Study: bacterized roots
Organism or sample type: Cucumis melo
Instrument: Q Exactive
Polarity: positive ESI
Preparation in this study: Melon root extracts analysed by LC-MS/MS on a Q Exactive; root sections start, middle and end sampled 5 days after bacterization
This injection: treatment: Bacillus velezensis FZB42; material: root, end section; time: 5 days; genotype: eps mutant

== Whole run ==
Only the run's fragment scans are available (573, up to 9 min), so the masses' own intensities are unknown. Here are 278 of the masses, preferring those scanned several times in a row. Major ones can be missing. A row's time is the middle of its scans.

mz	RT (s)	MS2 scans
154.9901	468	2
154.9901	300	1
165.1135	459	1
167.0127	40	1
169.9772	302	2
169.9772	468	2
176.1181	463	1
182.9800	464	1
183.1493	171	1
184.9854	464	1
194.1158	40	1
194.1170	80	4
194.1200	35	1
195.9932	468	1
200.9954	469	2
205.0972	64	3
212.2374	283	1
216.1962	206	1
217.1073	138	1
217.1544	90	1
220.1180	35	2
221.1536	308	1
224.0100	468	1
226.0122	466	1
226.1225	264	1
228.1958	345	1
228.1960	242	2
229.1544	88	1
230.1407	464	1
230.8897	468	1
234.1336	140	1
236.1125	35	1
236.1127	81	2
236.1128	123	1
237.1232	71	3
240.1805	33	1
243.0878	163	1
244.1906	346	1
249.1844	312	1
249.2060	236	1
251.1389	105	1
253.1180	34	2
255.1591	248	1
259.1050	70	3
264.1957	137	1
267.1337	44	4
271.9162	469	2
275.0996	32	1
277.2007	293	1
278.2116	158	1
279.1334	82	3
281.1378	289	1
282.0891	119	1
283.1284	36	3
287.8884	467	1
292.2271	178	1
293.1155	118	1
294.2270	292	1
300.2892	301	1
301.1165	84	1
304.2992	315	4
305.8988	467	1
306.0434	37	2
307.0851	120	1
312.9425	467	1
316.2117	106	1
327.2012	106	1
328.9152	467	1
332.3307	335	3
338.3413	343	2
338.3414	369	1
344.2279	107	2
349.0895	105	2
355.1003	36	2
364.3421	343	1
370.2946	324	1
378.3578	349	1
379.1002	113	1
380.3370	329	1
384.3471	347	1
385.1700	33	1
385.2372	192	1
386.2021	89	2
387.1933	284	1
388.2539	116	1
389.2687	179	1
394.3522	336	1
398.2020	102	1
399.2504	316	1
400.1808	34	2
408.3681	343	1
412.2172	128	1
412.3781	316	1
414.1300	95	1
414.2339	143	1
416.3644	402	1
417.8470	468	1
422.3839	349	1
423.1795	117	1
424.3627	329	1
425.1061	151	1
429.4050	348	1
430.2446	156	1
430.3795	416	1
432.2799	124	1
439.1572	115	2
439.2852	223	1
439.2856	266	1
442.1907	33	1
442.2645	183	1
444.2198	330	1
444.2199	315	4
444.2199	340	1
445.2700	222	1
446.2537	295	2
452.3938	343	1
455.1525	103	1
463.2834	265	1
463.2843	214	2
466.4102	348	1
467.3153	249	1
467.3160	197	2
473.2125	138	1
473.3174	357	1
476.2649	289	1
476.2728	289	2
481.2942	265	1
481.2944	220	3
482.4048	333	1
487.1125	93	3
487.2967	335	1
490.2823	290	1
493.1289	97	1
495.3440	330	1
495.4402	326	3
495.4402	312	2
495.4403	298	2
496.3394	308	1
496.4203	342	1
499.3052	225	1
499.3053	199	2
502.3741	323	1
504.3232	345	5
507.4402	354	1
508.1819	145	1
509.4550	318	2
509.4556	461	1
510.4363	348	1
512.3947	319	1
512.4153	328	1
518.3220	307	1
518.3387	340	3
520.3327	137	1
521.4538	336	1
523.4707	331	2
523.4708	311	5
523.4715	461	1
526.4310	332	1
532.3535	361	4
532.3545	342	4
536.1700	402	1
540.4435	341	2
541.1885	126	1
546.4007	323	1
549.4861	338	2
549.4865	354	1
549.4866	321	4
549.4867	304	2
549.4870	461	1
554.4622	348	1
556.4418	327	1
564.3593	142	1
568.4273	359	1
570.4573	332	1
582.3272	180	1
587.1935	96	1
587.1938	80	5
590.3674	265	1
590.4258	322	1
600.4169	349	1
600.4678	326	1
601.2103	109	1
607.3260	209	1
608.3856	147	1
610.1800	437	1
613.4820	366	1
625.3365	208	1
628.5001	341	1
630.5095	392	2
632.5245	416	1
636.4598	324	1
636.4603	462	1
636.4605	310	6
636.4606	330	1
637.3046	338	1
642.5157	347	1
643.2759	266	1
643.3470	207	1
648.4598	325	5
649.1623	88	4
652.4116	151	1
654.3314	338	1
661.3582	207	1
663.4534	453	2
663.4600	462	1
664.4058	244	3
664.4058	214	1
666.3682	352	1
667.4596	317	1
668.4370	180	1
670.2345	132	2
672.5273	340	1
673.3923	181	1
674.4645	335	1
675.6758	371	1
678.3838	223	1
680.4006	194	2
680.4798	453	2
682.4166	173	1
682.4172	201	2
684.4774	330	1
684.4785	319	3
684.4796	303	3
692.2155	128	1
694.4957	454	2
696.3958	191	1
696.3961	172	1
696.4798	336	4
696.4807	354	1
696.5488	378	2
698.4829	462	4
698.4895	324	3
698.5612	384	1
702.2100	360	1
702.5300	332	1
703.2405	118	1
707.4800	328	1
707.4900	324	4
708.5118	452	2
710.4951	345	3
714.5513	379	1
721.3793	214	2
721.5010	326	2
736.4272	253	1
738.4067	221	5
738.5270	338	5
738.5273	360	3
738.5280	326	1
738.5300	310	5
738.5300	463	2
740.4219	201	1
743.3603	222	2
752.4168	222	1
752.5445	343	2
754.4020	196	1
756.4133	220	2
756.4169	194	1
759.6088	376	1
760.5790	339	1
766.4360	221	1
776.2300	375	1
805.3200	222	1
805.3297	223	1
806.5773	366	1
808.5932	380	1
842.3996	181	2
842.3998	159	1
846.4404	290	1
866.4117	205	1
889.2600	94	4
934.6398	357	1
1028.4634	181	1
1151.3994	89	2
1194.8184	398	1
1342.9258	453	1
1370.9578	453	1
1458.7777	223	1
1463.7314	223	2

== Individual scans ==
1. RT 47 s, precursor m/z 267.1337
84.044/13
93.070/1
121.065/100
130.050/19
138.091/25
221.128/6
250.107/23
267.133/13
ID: [M+H]+ of C13H18N2O4, probably gamma-glutamyltyramine, NC(CCC(=O)NCCc1ccc(O)cc1)C(=O)O. Estimated probability 0.72.
Peak formulas, by exact mass: 84.044 C4H6NO+ | 121.065 C8H9O+ | 130.050 C5H8NO3+ | 138.091 C8H12NO+ | 221.128 C12H17N2O2+ (loss of CH2O2) | 250.107 C13H16NO4+ (loss of NH3) | 267.133 C13H19N2O4+ (precursor)
Structure candidates for C13H18N2O4 [M+H]+, most likely first: 72% gamma-glutamyltyramine, NC(CCC(=O)NCCc1ccc(O)cc1)C(=O)O | 3% NC(=O)CCC(NCCc1ccc(O)cc1)C(=O)O | 25% other

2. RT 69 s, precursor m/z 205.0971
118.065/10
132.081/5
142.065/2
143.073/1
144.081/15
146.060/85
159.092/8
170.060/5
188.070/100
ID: Neutral formula C11H12N2O2 ([M+H]+); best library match Tryptophan, SMILES NC(Cc1c[nH]c2ccccc12)C(=O)O. Ambiguous: O=C(O)CNCc1c[nH]c2ccccc12 fits too. Class: Indoles and derivatives.
Peak formulas, by exact mass: 118.065 C8H8N+ (loss of C3H5NO2) | 132.081 C9H10N+ (loss of C2H3NO2) | 142.065 C10H8N+ (loss of CH5NO2) | 144.081 C10H10N+ (loss of CH3NO2) | 146.060 C9H8NO+ (loss of C2H5NO) | 159.092 C10H11N2+ (loss of CH2O2) | 170.060 C11H8NO+ (loss of H2O + NH3) | 188.070 C11H10NO2+ (loss of NH3)

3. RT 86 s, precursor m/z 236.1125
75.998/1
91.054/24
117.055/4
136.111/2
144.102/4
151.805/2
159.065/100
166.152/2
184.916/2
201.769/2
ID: [M+NH4]+ of C9H14O6, probably triacetin, CC(=O)OCC(COC(C)=O)OC(C)=O. Estimated probability 0.88.
Peak formulas, by exact mass: 91.054 C7H7+ | 117.055 C5H9O3+ | 159.065 C7H11O4+ (loss of C2H7NO2)
Structure candidates for C9H14O6 [M+NH4]+, most likely first: 88% triacetin, CC(=O)OCC(COC(C)=O)OC(C)=O | 4% 1,1-diacetyloxypropan-2-yl acetate, CC(=O)OC(C)C(OC(C)=O)OC(C)=O | 8% other

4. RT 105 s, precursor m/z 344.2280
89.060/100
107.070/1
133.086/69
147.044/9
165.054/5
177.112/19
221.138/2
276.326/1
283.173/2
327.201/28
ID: heptaethylene glycol, OCCOCCOCCOCCOCCOCCOCCO; C14H30O8, [M+NH4]+. No standard was run. Estimated probability 0.96. Likely class: Organooxygen compounds.
Peak formulas, by exact mass: 89.060 C4H9O2+ | 133.086 C6H13O3+ | 147.044 C9H7O2+ | 165.054 C9H9O3+ | 177.112 C8H17O4+ | 327.201 C14H31O8+ (loss of NH3)
Structure candidates for C14H30O8 [M+NH4]+, most likely first: 96% heptaethylene glycol, OCCOCCOCCOCCOCCOCCOCCO | 4% other

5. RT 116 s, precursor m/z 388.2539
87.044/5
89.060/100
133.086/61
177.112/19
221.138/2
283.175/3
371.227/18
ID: Octaethylene glycol, OCCOCCOCCOCCOCCOCCOCCOCCO; C16H34O9, [M+NH4]+. No standard was run. Estimated probability 0.91. Likely class: Organooxygen compounds.
Peak formulas, by exact mass: 87.044 C4H7O2+ | 89.060 C4H9O2+ | 133.086 C6H13O3+ | 177.112 C8H17O4+ | 371.227 C16H35O9+ (loss of NH3)
Structure candidates for C16H34O9 [M+NH4]+, most likely first: 91% Octaethylene glycol, OCCOCCOCCOCCOCCOCCOCCOCCO | 9% other

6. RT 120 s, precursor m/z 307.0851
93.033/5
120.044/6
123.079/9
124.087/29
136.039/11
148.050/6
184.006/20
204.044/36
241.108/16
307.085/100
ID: [M+H]+ of C13H14N4O3S, probably Cc1cc(C)nc(NS(=O)(=O)c2ccc(NC=O)cc2)n1. Estimated probability 0.73. Likely class: Benzene and substituted derivatives.
Peak formulas, by exact mass: 93.033 C6H5O+ | 120.044 C7H6NO+ | 123.079 C6H9N3+• | 124.087 C6H10N3+ | 136.039 C7H6NO2+ | 148.050 C7H6N3O+ | 184.006 C7H6NO3S+ | 204.044 C6H10N3O3S+ | 241.108 C13H13N4O+ (loss of H2O2S) | 307.085 C13H15N4O3S+ (precursor)
Structure candidates for C13H14N4O3S [M+H]+, most likely first: 73% Cc1cc(C)nc(NS(=O)(=O)c2ccc(NC=O)cc2)n1 | 27% other

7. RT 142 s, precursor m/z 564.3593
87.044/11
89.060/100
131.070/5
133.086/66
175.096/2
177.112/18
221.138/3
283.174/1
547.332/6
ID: C24H50O13, seen as [M+NH4]+. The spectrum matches dodecaethylene glycol, OCCOCCOCCOCCOCCOCCOCCOCCOCCOCCOCCOCCO (MSI level 2). Class: Organic oxygen compounds / Organooxygen compounds.
Peak formulas, by exact mass: 87.044 C4H7O2+ | 89.060 C4H9O2+ | 131.070 C6H11O3+ | 133.086 C6H13O3+ | 175.096 C8H15O4+ | 177.112 C8H17O4+ | 221.138 C10H21O5+ | 547.332 C24H51O13+ (loss of NH3)

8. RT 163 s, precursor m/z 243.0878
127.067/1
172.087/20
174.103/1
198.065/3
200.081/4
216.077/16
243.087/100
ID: lumichrome, Cc1cc2nc3[nH]c(=O)[nH]c(=O)c3nc2cc1C; C12H10N4O2, [M+H]+. No standard was run. Estimated probability 0.95.
Peak formulas, by exact mass: 172.087 C10H10N3+ (loss of C2HNO2) | 198.065 C11H8N3O+ (loss of CH3NO) | 200.081 C11H10N3O+ (loss of HNCO) | 216.077 C11H10N3O2+ (loss of HCN) | 243.087 C12H11N4O2+ (precursor)
Structure candidates for C12H10N4O2 [M+H]+, most likely first: 95% lumichrome, Cc1cc2nc3[nH]c(=O)[nH]c(=O)c3nc2cc1C | 5% other

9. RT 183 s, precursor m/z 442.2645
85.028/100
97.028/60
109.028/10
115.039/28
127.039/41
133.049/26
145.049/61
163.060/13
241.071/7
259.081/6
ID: [M+NH4]+, C19H36O10, CCCCCCCCOC1OC(COC2OCC(O)C(O)C2O)C(O)C(O)C1O, 2-octoxy-6-[[(2S,3R,4S,5R)-3,4,5-trihydroxyoxan-2-yl]oxymethyl]oxane-3,4,5-triol [level 2] Isomers are not excluded.
Peak formulas, by exact mass: 85.028 C4H5O2+ | 97.028 C5H5O2+ | 109.028 C6H5O2+ | 115.039 C5H7O3+ | 127.039 C6H7O3+ | 133.049 C5H9O4+ | 145.049 C6H9O4+ | 163.060 C6H11O5+ | 241.071 C11H13O6+

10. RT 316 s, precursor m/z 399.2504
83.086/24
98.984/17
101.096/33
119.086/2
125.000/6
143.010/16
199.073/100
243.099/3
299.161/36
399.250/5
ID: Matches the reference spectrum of Tri(butoxyethyl)phosphate. Formula C18H39O7P, ion [M+H]+, structure CCCCOCCOP(=O)(OCCOCCCC)OCCOCCCC. Compound class: Organic acids and derivatives > Organic phosphoric acids and derivatives.
Peak formulas, by exact mass: 83.086 C6H11+ | 98.984 H4O4P+ | 101.096 C6H13O+ | 125.000 C2H6O4P+ | 143.010 C2H8O5P+ | 199.073 C6H16O5P+ | 243.099 C8H20O6P+ | 299.161 C12H28O6P+ | 399.250 C18H40O7P+ (precursor)

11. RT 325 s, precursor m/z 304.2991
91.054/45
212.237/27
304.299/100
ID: Benzododecinium, CCCCCCCCCCCC[N+](C)(C)Cc1ccccc1 or a close isomer (C21H38N, [M]+). Estimated probability 0.97. Likely class: Benzene and substituted derivatives.
Peak formulas, by exact mass: 91.054 C7H7+ | 212.237 C14H30N+ (loss of C7H8) | 304.299 C21H38N+ (precursor)

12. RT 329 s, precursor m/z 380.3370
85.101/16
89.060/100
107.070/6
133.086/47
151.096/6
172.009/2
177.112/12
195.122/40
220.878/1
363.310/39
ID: Likely 3,6,9,12-Tetraoxatetracosan-1-ol, CCCCCCCCCCCCOCCOCCOCCOCCO or a close isomer (C20H42O5, [M+NH4]+). Estimated probability 0.83. Likely class: Organooxygen compounds.
Peak formulas, by exact mass: 85.101 C6H13+ | 107.070 C4H11O3+ | 151.096 C6H15O4+ | 195.122 C8H19O5+ | 363.310 C20H43O5+ (loss of NH3)

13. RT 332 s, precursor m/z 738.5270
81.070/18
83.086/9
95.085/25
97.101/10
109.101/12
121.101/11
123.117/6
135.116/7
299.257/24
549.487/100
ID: Level 3: PG 32:1 | C38H73O10P | [M+NH4]+.
Peak formulas, by exact mass: 81.070 C6H9+ | 83.086 C6H11+ | 95.085 C7H11+ | 97.101 C7H13+ | 109.101 C8H13+ | 121.101 C9H13+ | 123.117 C9H15+ | 135.116 C10H15+ | 299.257 C18H35O3+ | 549.487 C35H65O4+

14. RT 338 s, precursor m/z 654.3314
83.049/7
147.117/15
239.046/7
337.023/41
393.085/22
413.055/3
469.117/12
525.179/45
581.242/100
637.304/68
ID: Tentatively CC(C)(C)c1ccc(OP2(=O)OCC3(CO2)COP(=O)(Oc2ccc(C(C)(C)C)cc2C(C)(C)C)OC3)c(C(C)(C)C)c1 (C33H50O8P2, [M+NH4]+). Estimated probability 0.66. Likely class: Organic phosphoric acids and derivatives.
Peak formulas, by exact mass: 83.049 C5H7O+ | 147.117 C11H15+ | 239.046 C11H12O4P+ | 337.023 C11H15O8P2+ | 393.085 C15H23O8P2+ | 469.117 C21H27O8P2+ | 525.179 C25H35O8P2+ | 581.242 C29H43O8P2+ (loss of C4H11N) | 637.304 C33H51O8P2+ (loss of NH3)
Structure candidates for C33H50O8P2 [M+NH4]+, most likely first: 66% CC(C)(C)c1ccc(OP2(=O)OCC3(CO2)COP(=O)(Oc2ccc(C(C)(C)C)cc2C(C)(C)C)OC3)c(C(C)(C)C)c1 | 34% other

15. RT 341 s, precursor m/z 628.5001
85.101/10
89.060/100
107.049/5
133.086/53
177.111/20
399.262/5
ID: [M+NH4]+ of C32H66O10; a weak lead is CCCCCCCCCCCCCCOCCOCCOCCOCCOCCOCCOCCOCCOCCO or something close to it. Estimated probability 0.65. Likely class: Organooxygen compounds.
Peak formulas, by exact mass: 85.101 C6H13+ | 89.060 C4H9O2+ | 107.049 C7H7O+ | 133.086 C6H13O3+ | 177.111 C8H17O4+

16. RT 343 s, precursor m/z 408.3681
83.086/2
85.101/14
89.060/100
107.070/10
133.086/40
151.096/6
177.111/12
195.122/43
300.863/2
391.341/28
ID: [M+NH4]+ of C22H46O5; a weak lead is 2-[2-[2-(2-tetradecoxyethoxy)ethoxy]ethoxy]ethanol, CCCCCCCCCCCCCCOCCOCCOCCOCCO or something close to it. Estimated probability 0.68. Likely class: Organooxygen compounds.
Peak formulas, by exact mass: 85.101 C6H13+ | 107.070 C4H11O3+ | 151.096 C6H15O4+ | 195.122 C8H19O5+ | 391.341 C22H47O5+ (loss of NH3)

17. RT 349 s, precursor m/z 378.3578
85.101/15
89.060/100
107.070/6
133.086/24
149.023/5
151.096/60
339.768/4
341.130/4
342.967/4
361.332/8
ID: [M+NH4]+ of C21H44O4; a weak lead is 2-[2-(2-pentadecoxyethoxy)ethoxy]ethanol, CCCCCCCCCCCCCCCOCCOCCOCCO or something close to it. Estimated probability 0.65. Likely class: Organooxygen compounds.
Peak formulas, by exact mass: 85.101 C6H13+ | 107.070 C4H11O3+ | 151.096 C6H15O4+ | 361.332 C21H45O4+ (loss of NH3)

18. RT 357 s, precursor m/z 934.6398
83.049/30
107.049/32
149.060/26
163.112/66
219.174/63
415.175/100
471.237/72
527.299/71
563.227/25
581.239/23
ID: [M+NH4]+ of C56H84O10, probably CC(C)(C)c1cc(CCC(=O)OCC(CO)(COC(=O)CCc2cc(C(C)(C)C)c(O)c(C(C)(C)C)c2)COC(=O)CCc2cc(C(C)(C)C)c(O)c(C(C)(C)C)c2)cc(C(C)(C)C)c1O. Estimated probability 0.75. Likely class: Benzene and substituted derivatives.
Peak formulas, by exact mass: 83.049 C5H7O+ | 107.049 C7H7O+ hydroxybenzyl | 149.060 C9H9O2+ | 163.112 C11H15O+ | 219.174 C15H23O+ | 415.175 C23H27O7+ | 471.237 C27H35O7+ | 527.299 C31H43O7+ | 581.239 C32H37O10+
Structure candidates for C56H84O10 [M+NH4]+, most likely first: 75% CC(C)(C)c1cc(CCC(=O)OCC(CO)(COC(=O)CCc2cc(C(C)(C)C)c(O)c(C(C)(C)C)c2)COC(=O)CCc2cc(C(C)(C)C)c(O)c(C(C)(C)C)c2)cc(C(C)(C)C)c1O | 25% other

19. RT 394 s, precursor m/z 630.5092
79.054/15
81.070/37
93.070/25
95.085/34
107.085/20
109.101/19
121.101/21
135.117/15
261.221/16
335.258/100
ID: [M+NH4]+ of DG 18:3_18:3, C39H64O5 (rule-based lipid annotation). Double-bond positions are not determined.
Peak formulas, by exact mass: 79.054 C6H7+ | 81.070 C6H9+ | 93.070 C7H9+ | 95.085 C7H11+ | 107.085 C8H11+ | 109.101 C8H13+ | 121.101 C9H13+ | 135.117 C10H15+ | 261.221 C18H29O+ | 335.258 C21H35O3+

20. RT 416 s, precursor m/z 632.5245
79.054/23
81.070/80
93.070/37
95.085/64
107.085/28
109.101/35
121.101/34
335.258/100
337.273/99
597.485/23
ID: Fragments are those of a diacylglycerol. Mass fits DG 18:2_18:3, C39H66O5, as [M+NH4]+. Double-bond positions are not determined.
Peak formulas, by exact mass: 79.054 C6H7+ | 81.070 C6H9+ | 93.070 C7H9+ | 95.085 C7H11+ | 107.085 C8H11+ | 109.101 C8H13+ | 121.101 C9H13+ | 335.258 C21H35O3+ | 337.273 C21H37O3+ | 597.485 C39H65O4+ (loss of H2O + NH3)

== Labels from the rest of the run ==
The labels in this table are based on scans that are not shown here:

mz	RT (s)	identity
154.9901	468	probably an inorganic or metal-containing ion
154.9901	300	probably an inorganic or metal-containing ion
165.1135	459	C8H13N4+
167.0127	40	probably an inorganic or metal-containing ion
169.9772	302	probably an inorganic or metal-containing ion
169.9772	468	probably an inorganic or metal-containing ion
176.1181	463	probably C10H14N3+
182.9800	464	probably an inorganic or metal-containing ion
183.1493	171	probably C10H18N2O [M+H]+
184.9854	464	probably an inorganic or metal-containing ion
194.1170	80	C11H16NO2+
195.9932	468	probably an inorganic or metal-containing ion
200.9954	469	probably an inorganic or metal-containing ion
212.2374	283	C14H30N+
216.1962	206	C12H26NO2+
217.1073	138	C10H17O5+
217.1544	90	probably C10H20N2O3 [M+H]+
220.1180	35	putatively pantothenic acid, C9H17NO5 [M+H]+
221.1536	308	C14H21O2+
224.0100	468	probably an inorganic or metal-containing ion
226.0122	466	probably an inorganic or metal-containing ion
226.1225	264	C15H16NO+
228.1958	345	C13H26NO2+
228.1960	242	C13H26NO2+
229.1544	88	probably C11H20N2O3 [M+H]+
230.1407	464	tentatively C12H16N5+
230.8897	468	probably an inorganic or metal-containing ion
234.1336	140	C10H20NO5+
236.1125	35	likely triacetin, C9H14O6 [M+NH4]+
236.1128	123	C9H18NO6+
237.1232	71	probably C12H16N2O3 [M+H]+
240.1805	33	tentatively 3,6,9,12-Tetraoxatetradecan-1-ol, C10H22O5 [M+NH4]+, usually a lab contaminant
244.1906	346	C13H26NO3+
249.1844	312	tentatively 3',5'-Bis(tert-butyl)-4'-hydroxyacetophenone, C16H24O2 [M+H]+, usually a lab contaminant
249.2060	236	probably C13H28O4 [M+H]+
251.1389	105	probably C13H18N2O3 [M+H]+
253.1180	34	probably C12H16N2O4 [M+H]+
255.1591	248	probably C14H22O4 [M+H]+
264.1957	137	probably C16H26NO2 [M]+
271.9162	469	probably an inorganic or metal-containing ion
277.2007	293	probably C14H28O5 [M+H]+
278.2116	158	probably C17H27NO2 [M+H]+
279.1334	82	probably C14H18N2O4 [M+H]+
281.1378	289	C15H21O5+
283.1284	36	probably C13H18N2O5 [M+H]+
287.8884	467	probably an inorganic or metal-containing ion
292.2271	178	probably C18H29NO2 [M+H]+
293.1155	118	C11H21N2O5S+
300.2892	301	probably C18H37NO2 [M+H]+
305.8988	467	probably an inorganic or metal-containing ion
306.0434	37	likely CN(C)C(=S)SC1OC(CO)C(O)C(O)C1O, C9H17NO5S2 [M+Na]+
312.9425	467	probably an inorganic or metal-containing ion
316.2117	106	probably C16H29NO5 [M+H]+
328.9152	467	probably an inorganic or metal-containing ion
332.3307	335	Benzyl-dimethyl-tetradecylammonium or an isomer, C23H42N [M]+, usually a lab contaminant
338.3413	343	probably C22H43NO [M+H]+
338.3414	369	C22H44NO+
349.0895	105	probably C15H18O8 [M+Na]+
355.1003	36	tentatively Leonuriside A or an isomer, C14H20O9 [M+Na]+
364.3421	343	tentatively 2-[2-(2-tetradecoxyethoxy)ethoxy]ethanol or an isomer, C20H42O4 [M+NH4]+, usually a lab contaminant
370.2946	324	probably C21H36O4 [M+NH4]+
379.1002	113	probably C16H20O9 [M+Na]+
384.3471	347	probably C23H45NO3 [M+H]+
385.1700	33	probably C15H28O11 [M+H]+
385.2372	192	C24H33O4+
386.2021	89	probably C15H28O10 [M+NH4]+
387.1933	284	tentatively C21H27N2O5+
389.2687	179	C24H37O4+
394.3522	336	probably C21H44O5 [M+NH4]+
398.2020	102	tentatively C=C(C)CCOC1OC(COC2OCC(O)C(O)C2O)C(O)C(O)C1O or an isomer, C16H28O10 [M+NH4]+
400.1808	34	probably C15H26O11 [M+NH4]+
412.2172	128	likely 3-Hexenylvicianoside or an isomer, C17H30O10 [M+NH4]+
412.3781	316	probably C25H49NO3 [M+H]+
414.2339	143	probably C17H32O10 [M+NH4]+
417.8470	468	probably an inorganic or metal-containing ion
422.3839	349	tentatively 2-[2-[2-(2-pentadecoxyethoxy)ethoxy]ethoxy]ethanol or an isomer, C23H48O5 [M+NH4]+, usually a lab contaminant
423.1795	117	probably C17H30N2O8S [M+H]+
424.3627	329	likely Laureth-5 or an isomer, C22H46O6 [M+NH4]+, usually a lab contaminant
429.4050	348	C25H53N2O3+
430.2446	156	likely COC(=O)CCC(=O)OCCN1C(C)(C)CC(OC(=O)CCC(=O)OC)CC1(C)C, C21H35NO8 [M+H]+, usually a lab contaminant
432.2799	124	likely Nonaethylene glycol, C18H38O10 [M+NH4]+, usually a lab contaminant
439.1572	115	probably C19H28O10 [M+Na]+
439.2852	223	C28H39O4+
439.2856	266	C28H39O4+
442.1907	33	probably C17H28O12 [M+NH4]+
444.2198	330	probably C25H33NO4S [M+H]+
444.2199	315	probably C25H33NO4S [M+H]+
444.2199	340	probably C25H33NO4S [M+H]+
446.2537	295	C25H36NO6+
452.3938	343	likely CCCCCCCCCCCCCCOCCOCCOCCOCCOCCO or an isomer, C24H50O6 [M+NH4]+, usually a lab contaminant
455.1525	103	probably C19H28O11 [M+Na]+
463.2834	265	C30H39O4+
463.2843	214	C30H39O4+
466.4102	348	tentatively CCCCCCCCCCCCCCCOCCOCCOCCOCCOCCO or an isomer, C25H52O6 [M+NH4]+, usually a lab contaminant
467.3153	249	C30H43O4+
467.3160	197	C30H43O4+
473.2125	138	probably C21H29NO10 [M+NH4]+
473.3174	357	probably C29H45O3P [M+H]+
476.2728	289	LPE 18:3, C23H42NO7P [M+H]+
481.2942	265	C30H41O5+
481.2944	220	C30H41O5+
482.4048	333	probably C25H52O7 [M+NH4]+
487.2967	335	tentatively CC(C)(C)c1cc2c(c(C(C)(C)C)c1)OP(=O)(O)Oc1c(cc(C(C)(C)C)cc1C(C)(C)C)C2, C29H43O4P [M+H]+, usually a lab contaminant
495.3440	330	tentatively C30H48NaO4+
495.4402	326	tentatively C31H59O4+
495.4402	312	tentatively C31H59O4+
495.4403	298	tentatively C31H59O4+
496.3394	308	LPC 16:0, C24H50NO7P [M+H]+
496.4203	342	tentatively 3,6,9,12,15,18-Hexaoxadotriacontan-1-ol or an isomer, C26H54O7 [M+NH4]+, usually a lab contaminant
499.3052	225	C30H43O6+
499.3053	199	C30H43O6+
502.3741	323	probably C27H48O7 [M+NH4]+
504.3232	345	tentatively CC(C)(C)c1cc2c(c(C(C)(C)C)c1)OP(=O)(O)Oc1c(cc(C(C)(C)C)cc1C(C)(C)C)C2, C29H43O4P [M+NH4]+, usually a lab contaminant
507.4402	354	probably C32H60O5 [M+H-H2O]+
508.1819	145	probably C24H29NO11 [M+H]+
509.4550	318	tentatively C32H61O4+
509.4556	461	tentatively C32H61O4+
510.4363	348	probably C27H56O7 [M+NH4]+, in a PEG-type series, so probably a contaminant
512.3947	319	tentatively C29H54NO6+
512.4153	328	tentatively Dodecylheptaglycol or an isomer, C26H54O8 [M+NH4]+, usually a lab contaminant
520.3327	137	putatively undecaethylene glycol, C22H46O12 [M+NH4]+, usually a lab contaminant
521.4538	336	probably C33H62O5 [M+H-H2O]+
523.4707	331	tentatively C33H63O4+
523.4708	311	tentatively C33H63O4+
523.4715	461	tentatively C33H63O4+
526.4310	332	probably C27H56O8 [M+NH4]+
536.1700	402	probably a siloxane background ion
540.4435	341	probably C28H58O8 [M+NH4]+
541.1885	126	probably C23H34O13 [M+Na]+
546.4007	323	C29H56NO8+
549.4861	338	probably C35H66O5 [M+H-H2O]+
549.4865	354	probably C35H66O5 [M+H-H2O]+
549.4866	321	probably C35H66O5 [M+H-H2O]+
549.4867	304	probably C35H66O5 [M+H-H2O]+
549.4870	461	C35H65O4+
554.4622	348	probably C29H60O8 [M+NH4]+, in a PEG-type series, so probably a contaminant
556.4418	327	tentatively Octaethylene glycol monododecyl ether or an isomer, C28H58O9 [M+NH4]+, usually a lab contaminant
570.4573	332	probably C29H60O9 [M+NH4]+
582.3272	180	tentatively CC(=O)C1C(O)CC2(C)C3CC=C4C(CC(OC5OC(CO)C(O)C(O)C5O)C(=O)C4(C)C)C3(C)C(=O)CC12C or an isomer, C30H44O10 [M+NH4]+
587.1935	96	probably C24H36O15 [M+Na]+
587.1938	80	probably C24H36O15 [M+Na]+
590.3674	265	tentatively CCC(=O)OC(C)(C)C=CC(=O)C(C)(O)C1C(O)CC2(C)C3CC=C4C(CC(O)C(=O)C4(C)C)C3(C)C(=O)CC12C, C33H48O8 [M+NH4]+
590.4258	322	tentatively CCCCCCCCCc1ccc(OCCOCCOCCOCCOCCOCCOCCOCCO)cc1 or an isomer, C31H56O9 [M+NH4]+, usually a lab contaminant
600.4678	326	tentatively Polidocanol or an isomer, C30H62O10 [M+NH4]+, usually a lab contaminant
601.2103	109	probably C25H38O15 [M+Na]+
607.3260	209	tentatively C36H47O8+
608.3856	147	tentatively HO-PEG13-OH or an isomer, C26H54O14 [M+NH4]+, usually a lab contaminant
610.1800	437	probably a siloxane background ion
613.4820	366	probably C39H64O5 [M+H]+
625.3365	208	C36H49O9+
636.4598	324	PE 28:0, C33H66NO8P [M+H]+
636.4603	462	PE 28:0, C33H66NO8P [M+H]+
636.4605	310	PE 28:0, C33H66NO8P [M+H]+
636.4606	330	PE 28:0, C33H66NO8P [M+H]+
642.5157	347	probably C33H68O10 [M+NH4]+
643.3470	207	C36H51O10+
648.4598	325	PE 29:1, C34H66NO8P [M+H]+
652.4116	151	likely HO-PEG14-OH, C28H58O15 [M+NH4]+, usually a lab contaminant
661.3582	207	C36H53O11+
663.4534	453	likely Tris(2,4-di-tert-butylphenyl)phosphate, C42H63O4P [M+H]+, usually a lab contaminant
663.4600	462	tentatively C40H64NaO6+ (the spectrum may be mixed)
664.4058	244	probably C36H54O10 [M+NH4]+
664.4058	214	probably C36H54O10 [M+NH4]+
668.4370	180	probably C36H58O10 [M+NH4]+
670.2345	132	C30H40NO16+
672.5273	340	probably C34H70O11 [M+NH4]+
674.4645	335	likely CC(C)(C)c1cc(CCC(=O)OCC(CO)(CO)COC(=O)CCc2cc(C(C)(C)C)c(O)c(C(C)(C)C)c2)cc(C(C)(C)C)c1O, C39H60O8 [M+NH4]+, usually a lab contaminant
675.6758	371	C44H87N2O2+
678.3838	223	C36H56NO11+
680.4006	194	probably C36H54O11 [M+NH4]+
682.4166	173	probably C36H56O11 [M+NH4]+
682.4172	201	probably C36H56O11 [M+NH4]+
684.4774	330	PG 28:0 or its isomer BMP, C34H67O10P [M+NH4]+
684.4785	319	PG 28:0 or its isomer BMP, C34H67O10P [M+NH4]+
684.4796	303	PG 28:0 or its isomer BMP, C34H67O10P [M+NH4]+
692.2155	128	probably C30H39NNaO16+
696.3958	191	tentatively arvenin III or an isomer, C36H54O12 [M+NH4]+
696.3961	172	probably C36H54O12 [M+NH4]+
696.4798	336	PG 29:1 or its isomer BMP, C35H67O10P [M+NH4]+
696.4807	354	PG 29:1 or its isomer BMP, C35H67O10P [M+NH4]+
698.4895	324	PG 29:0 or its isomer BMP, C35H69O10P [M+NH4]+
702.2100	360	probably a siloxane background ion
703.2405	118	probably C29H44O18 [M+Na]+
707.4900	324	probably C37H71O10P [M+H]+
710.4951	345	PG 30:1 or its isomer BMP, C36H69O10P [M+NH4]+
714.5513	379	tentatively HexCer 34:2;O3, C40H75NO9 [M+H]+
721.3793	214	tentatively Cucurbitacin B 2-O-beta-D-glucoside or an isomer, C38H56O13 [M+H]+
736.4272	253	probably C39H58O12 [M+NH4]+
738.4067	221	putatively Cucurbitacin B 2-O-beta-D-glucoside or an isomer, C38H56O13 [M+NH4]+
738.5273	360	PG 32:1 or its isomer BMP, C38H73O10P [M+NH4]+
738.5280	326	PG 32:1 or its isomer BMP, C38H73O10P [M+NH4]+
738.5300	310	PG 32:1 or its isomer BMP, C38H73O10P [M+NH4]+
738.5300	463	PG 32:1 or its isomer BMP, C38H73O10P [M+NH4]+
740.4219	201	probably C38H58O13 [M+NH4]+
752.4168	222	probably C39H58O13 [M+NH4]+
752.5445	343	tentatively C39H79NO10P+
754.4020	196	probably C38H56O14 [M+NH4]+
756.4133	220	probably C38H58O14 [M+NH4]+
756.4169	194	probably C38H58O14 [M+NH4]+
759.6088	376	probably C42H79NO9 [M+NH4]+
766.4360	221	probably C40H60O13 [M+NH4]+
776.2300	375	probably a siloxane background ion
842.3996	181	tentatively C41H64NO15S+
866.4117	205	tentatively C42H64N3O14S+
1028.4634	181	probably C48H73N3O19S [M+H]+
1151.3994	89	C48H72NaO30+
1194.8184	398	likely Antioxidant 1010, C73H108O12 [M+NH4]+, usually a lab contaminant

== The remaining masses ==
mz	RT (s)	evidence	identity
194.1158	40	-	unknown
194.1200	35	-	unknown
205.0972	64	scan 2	putatively Tryptophan or an isomer, C11H12N2O2 [M+H]+
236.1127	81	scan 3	likely triacetin, C9H14O6 [M+NH4]+
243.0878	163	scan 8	lumichrome, C12H10N4O2 [M+H]+
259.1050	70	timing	probably [M+Na]+ of the molecule that gives 237.1232 (C12H16N2O3)
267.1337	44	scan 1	likely gamma-glutamyltyramine, C13H18N2O4 [M+H]+
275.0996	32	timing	probably [M+Na]+ of the molecule that gives 253.1180 (C12H16N2O4)
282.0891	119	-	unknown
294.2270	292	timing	probably [M+NH4]+ of the molecule that gives 277.2007 (C14H28O5)
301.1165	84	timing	probably [M+Na]+ of the molecule that gives 279.1334 (C14H18N2O4)
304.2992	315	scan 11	Benzododecinium or an isomer, C21H38N [M]+, usually a lab contaminant
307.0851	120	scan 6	likely Cc1cc(C)nc(NS(=O)(=O)c2ccc(NC=O)cc2)n1, C13H14N4O3S [M+H]+
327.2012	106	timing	probably [M+H]+ of the molecule that gives 344.2279 (heptaethylene glycol), usually a lab contaminant
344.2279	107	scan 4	heptaethylene glycol, C14H30O8 [M+NH4]+, usually a lab contaminant
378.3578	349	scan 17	tentatively 2-[2-(2-pentadecoxyethoxy)ethoxy]ethanol or an isomer, C21H44O4 [M+NH4]+, usually a lab contaminant
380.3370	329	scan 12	likely 3,6,9,12-Tetraoxatetracosan-1-ol or an isomer, C20H42O5 [M+NH4]+, usually a lab contaminant
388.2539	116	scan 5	Octaethylene glycol, C16H34O9 [M+NH4]+, usually a lab contaminant
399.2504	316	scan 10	putatively Tri(butoxyethyl)phosphate, C18H39O7P [M+H]+, usually a lab contaminant
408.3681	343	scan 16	tentatively 2-[2-[2-(2-tetradecoxyethoxy)ethoxy]ethoxy]ethanol or an isomer, C22H46O5 [M+NH4]+, usually a lab contaminant
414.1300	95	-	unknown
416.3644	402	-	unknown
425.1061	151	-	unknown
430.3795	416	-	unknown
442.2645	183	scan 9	putatively 2-octoxy-6-[[(2S,3R,4S,5R)-3,4,5-trihydroxyoxan-2-yl]oxymethyl]oxane-3,4,5-triol or an isomer, C19H36O10 [M+NH4]+
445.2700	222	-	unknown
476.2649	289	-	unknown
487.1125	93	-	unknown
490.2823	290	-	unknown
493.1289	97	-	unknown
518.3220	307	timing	probably [M+Na]+ of the molecule that gives 496.3394 (LPC 16:0)
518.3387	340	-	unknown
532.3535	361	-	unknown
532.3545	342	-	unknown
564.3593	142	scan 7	putatively dodecaethylene glycol, C24H50O13 [M+NH4]+, usually a lab contaminant
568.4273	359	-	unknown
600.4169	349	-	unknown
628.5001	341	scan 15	tentatively CCCCCCCCCCCCCCOCCOCCOCCOCCOCCOCCOCCOCCOCCO or an isomer, C32H66O10 [M+NH4]+, usually a lab contaminant
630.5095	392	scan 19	DG 18:3_18:3, C39H64O5 [M+NH4]+
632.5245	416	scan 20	DG 18:2_18:3, C39H66O5 [M+NH4]+
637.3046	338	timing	probably [M+H]+ of the molecule that gives 654.3314 (C33H50O8P2), usually a lab contaminant
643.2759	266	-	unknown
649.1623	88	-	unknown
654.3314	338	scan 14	tentatively CC(C)(C)c1ccc(OP2(=O)OCC3(CO2)COP(=O)(Oc2ccc(C(C)(C)C)cc2C(C)(C)C)OC3)c(C(C)(C)C)c1, C33H50O8P2 [M+NH4]+, usually a lab contaminant
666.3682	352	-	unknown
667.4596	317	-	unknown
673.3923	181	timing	probably [M+Na]+ of the molecule that gives 668.4370 (C36H58O10)
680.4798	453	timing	probably [M+NH4]+ of the molecule that gives 663.4534 (likely Tris(2,4-di-tert-butylphenyl)phosphate), usually a lab contaminant
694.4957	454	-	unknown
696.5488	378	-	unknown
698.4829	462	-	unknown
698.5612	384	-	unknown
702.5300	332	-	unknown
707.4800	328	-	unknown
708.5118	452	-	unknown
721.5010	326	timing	probably [M+H]+ of the molecule that gives 738.5280 (PG 32:1 or its isomer BMP)
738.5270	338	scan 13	PG 32:1 or its isomer BMP, C38H73O10P [M+NH4]+
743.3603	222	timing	probably [M+Na]+ of the molecule that gives 738.4067 (putatively Cucurbitacin B 2-O-beta-D-glucoside or an isomer)
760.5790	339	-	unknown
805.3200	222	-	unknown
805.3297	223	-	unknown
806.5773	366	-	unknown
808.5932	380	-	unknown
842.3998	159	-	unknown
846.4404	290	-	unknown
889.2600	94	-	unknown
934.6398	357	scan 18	likely CC(C)(C)c1cc(CCC(=O)OCC(CO)(COC(=O)CCc2cc(C(C)(C)C)c(O)c(C(C)(C)C)c2)COC(=O)CCc2cc(C(C)(C)C)c(O)c(C(C)(C)C)c2)cc(C(C)(C)C)c1O, C56H84O10 [M+NH4]+, usually a lab contaminant
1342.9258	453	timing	probably [2M+NH4]+ of the molecule that gives 663.4534 (likely Tris(2,4-di-tert-butylphenyl)phosphate), usually a lab contaminant
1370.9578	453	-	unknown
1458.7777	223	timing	probably [2M+NH4]+ of the molecule that gives 738.4067 (putatively Cucurbitacin B 2-O-beta-D-glucoside or an isomer)
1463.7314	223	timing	probably [2M+Na]+ of the molecule that gives 738.4067 (putatively Cucurbitacin B 2-O-beta-D-glucoside or an isomer)

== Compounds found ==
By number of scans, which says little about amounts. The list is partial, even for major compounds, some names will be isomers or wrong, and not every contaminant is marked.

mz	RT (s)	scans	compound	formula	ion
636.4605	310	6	PE 28:0	C33H66NO8P	[M+H]+
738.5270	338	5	PG 32:1 or its isomer BMP	C38H73O10P	[M+NH4]+
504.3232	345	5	tentatively CC(C)(C)c1cc2c(c(C(C)(C)C)c1)OP(=O)(O)Oc1c(cc(C(C)(C)C)cc1C(C)(C)C)C2, usually a lab contaminant	C29H43O4P	[M+NH4]+
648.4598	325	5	PE 29:1	C34H66NO8P	[M+H]+
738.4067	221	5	putatively Cucurbitacin B 2-O-beta-D-glucoside or an isomer	C38H56O13	[M+NH4]+
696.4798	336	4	PG 29:1 or its isomer BMP	C35H67O10P	[M+NH4]+
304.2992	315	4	Benzododecinium or an isomer, usually a lab contaminant	C21H38N	[M]+
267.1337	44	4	likely gamma-glutamyltyramine	C13H18N2O4	[M+H]+
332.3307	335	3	Benzyl-dimethyl-tetradecylammonium or an isomer, usually a lab contaminant	C23H42N	[M]+
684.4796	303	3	PG 28:0 or its isomer BMP	C34H67O10P	[M+NH4]+
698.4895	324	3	PG 29:0 or its isomer BMP	C35H69O10P	[M+NH4]+
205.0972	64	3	putatively Tryptophan or an isomer	C11H12N2O2	[M+H]+
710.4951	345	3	PG 30:1 or its isomer BMP	C36H69O10P	[M+NH4]+
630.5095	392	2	DG 18:3_18:3	C39H64O5	[M+NH4]+
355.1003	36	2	tentatively Leonuriside A or an isomer	C14H20O9	[M+Na]+
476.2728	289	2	LPE 18:3	C23H42NO7P	[M+H]+
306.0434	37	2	likely CN(C)C(=S)SC1OC(CO)C(O)C(O)C1O	C9H17NO5S2	[M+Na]+
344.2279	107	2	heptaethylene glycol, usually a lab contaminant	C14H30O8	[M+NH4]+
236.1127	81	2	likely triacetin	C9H14O6	[M+NH4]+
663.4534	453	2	likely Tris(2,4-di-tert-butylphenyl)phosphate, usually a lab contaminant	C42H63O4P	[M+H]+
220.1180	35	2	putatively pantothenic acid	C9H17NO5	[M+H]+
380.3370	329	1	likely 3,6,9,12-Tetraoxatetracosan-1-ol or an isomer, usually a lab contaminant	C20H42O5	[M+NH4]+
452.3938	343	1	likely CCCCCCCCCCCCCCOCCOCCOCCOCCOCCO or an isomer, usually a lab contaminant	C24H50O6	[M+NH4]+
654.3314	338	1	tentatively CC(C)(C)c1ccc(OP2(=O)OCC3(CO2)COP(=O)(Oc2ccc(C(C)(C)C)cc2C(C)(C)C)OC3)c(C(C)(C)C)c1, usually a lab contaminant	C33H50O8P2	[M+NH4]+
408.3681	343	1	tentatively 2-[2-[2-(2-tetradecoxyethoxy)ethoxy]ethoxy]ethanol or an isomer, usually a lab contaminant	C22H46O5	[M+NH4]+
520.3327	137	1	putatively undecaethylene glycol, usually a lab contaminant	C22H46O12	[M+NH4]+
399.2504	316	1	putatively Tri(butoxyethyl)phosphate, usually a lab contaminant	C18H39O7P	[M+H]+
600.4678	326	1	tentatively Polidocanol or an isomer, usually a lab contaminant	C30H62O10	[M+NH4]+
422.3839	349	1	tentatively 2-[2-[2-(2-pentadecoxyethoxy)ethoxy]ethoxy]ethanol or an isomer, usually a lab contaminant	C23H48O5	[M+NH4]+
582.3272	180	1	tentatively CC(=O)C1C(O)CC2(C)C3CC=C4C(CC(OC5OC(CO)C(O)C(O)C5O)C(=O)C4(C)C)C3(C)C(=O)CC12C or an isomer	C30H44O10	[M+NH4]+
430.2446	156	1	likely COC(=O)CCC(=O)OCCN1C(C)(C)CC(OC(=O)CCC(=O)OC)CC1(C)C, usually a lab contaminant	C21H35NO8	[M+H]+
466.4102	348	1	tentatively CCCCCCCCCCCCCCCOCCOCCOCCOCCOCCO or an isomer, usually a lab contaminant	C25H52O6	[M+NH4]+
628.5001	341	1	tentatively CCCCCCCCCCCCCCOCCOCCOCCOCCOCCOCCOCCOCCOCCO or an isomer, usually a lab contaminant	C32H66O10	[M+NH4]+
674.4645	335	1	likely CC(C)(C)c1cc(CCC(=O)OCC(CO)(CO)COC(=O)CCc2cc(C(C)(C)C)c(O)c(C(C)(C)C)c2)cc(C(C)(C)C)c1O, usually a lab contaminant	C39H60O8	[M+NH4]+
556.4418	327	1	tentatively Octaethylene glycol monododecyl ether or an isomer, usually a lab contaminant	C28H58O9	[M+NH4]+
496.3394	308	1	LPC 16:0	C24H50NO7P	[M+H]+
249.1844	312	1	tentatively 3',5'-Bis(tert-butyl)-4'-hydroxyacetophenone, usually a lab contaminant	C16H24O2	[M+H]+
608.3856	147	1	tentatively HO-PEG13-OH or an isomer, usually a lab contaminant	C26H54O14	[M+NH4]+
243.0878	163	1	lumichrome	C12H10N4O2	[M+H]+
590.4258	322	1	tentatively CCCCCCCCCc1ccc(OCCOCCOCCOCCOCCOCCOCCOCCO)cc1 or an isomer, usually a lab contaminant	C31H56O9	[M+NH4]+
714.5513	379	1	tentatively HexCer 34:2;O3	C40H75NO9	[M+H]+
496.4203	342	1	tentatively 3,6,9,12,15,18-Hexaoxadotriacontan-1-ol or an isomer, usually a lab contaminant	C26H54O7	[M+NH4]+
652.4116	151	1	likely HO-PEG14-OH, usually a lab contaminant	C28H58O15	[M+NH4]+
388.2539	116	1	Octaethylene glycol, usually a lab contaminant	C16H34O9	[M+NH4]+
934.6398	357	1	likely CC(C)(C)c1cc(CCC(=O)OCC(CO)(COC(=O)CCc2cc(C(C)(C)C)c(O)c(C(C)(C)C)c2)COC(=O)CCc2cc(C(C)(C)C)c(O)c(C(C)(C)C)c2)cc(C(C)(C)C)c1O, usually a lab contaminant	C56H84O10	[M+NH4]+
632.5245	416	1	DG 18:2_18:3	C39H66O5	[M+NH4]+
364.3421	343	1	tentatively 2-[2-(2-tetradecoxyethoxy)ethoxy]ethanol or an isomer, usually a lab contaminant	C20H42O4	[M+NH4]+
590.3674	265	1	tentatively CCC(=O)OC(C)(C)C=CC(=O)C(C)(O)C1C(O)CC2(C)C3CC=C4C(CC(O)C(=O)C4(C)C)C3(C)C(=O)CC12C	C33H48O8	[M+NH4]+
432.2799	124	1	likely Nonaethylene glycol, usually a lab contaminant	C18H38O10	[M+NH4]+
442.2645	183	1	putatively 2-octoxy-6-[[(2S,3R,4S,5R)-3,4,5-trihydroxyoxan-2-yl]oxymethyl]oxane-3,4,5-triol or an isomer	C19H36O10	[M+NH4]+
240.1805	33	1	tentatively 3,6,9,12-Tetraoxatetradecan-1-ol, usually a lab contaminant	C10H22O5	[M+NH4]+
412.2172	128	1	likely 3-Hexenylvicianoside or an isomer	C17H30O10	[M+NH4]+
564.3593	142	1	putatively dodecaethylene glycol, usually a lab contaminant	C24H50O13	[M+NH4]+
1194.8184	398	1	likely Antioxidant 1010, usually a lab contaminant	C73H108O12	[M+NH4]+
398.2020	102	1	tentatively C=C(C)CCOC1OC(COC2OCC(O)C(O)C2O)C(O)C(O)C1O or an isomer	C16H28O10	[M+NH4]+
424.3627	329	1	likely Laureth-5 or an isomer, usually a lab contaminant	C22H46O6	[M+NH4]+
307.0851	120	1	likely Cc1cc(C)nc(NS(=O)(=O)c2ccc(NC=O)cc2)n1	C13H14N4O3S	[M+H]+
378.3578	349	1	tentatively 2-[2-(2-pentadecoxyethoxy)ethoxy]ethanol or an isomer, usually a lab contaminant	C21H44O4	[M+NH4]+
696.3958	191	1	tentatively arvenin III or an isomer	C36H54O12	[M+NH4]+
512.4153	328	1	tentatively Dodecylheptaglycol or an isomer, usually a lab contaminant	C26H54O8	[M+NH4]+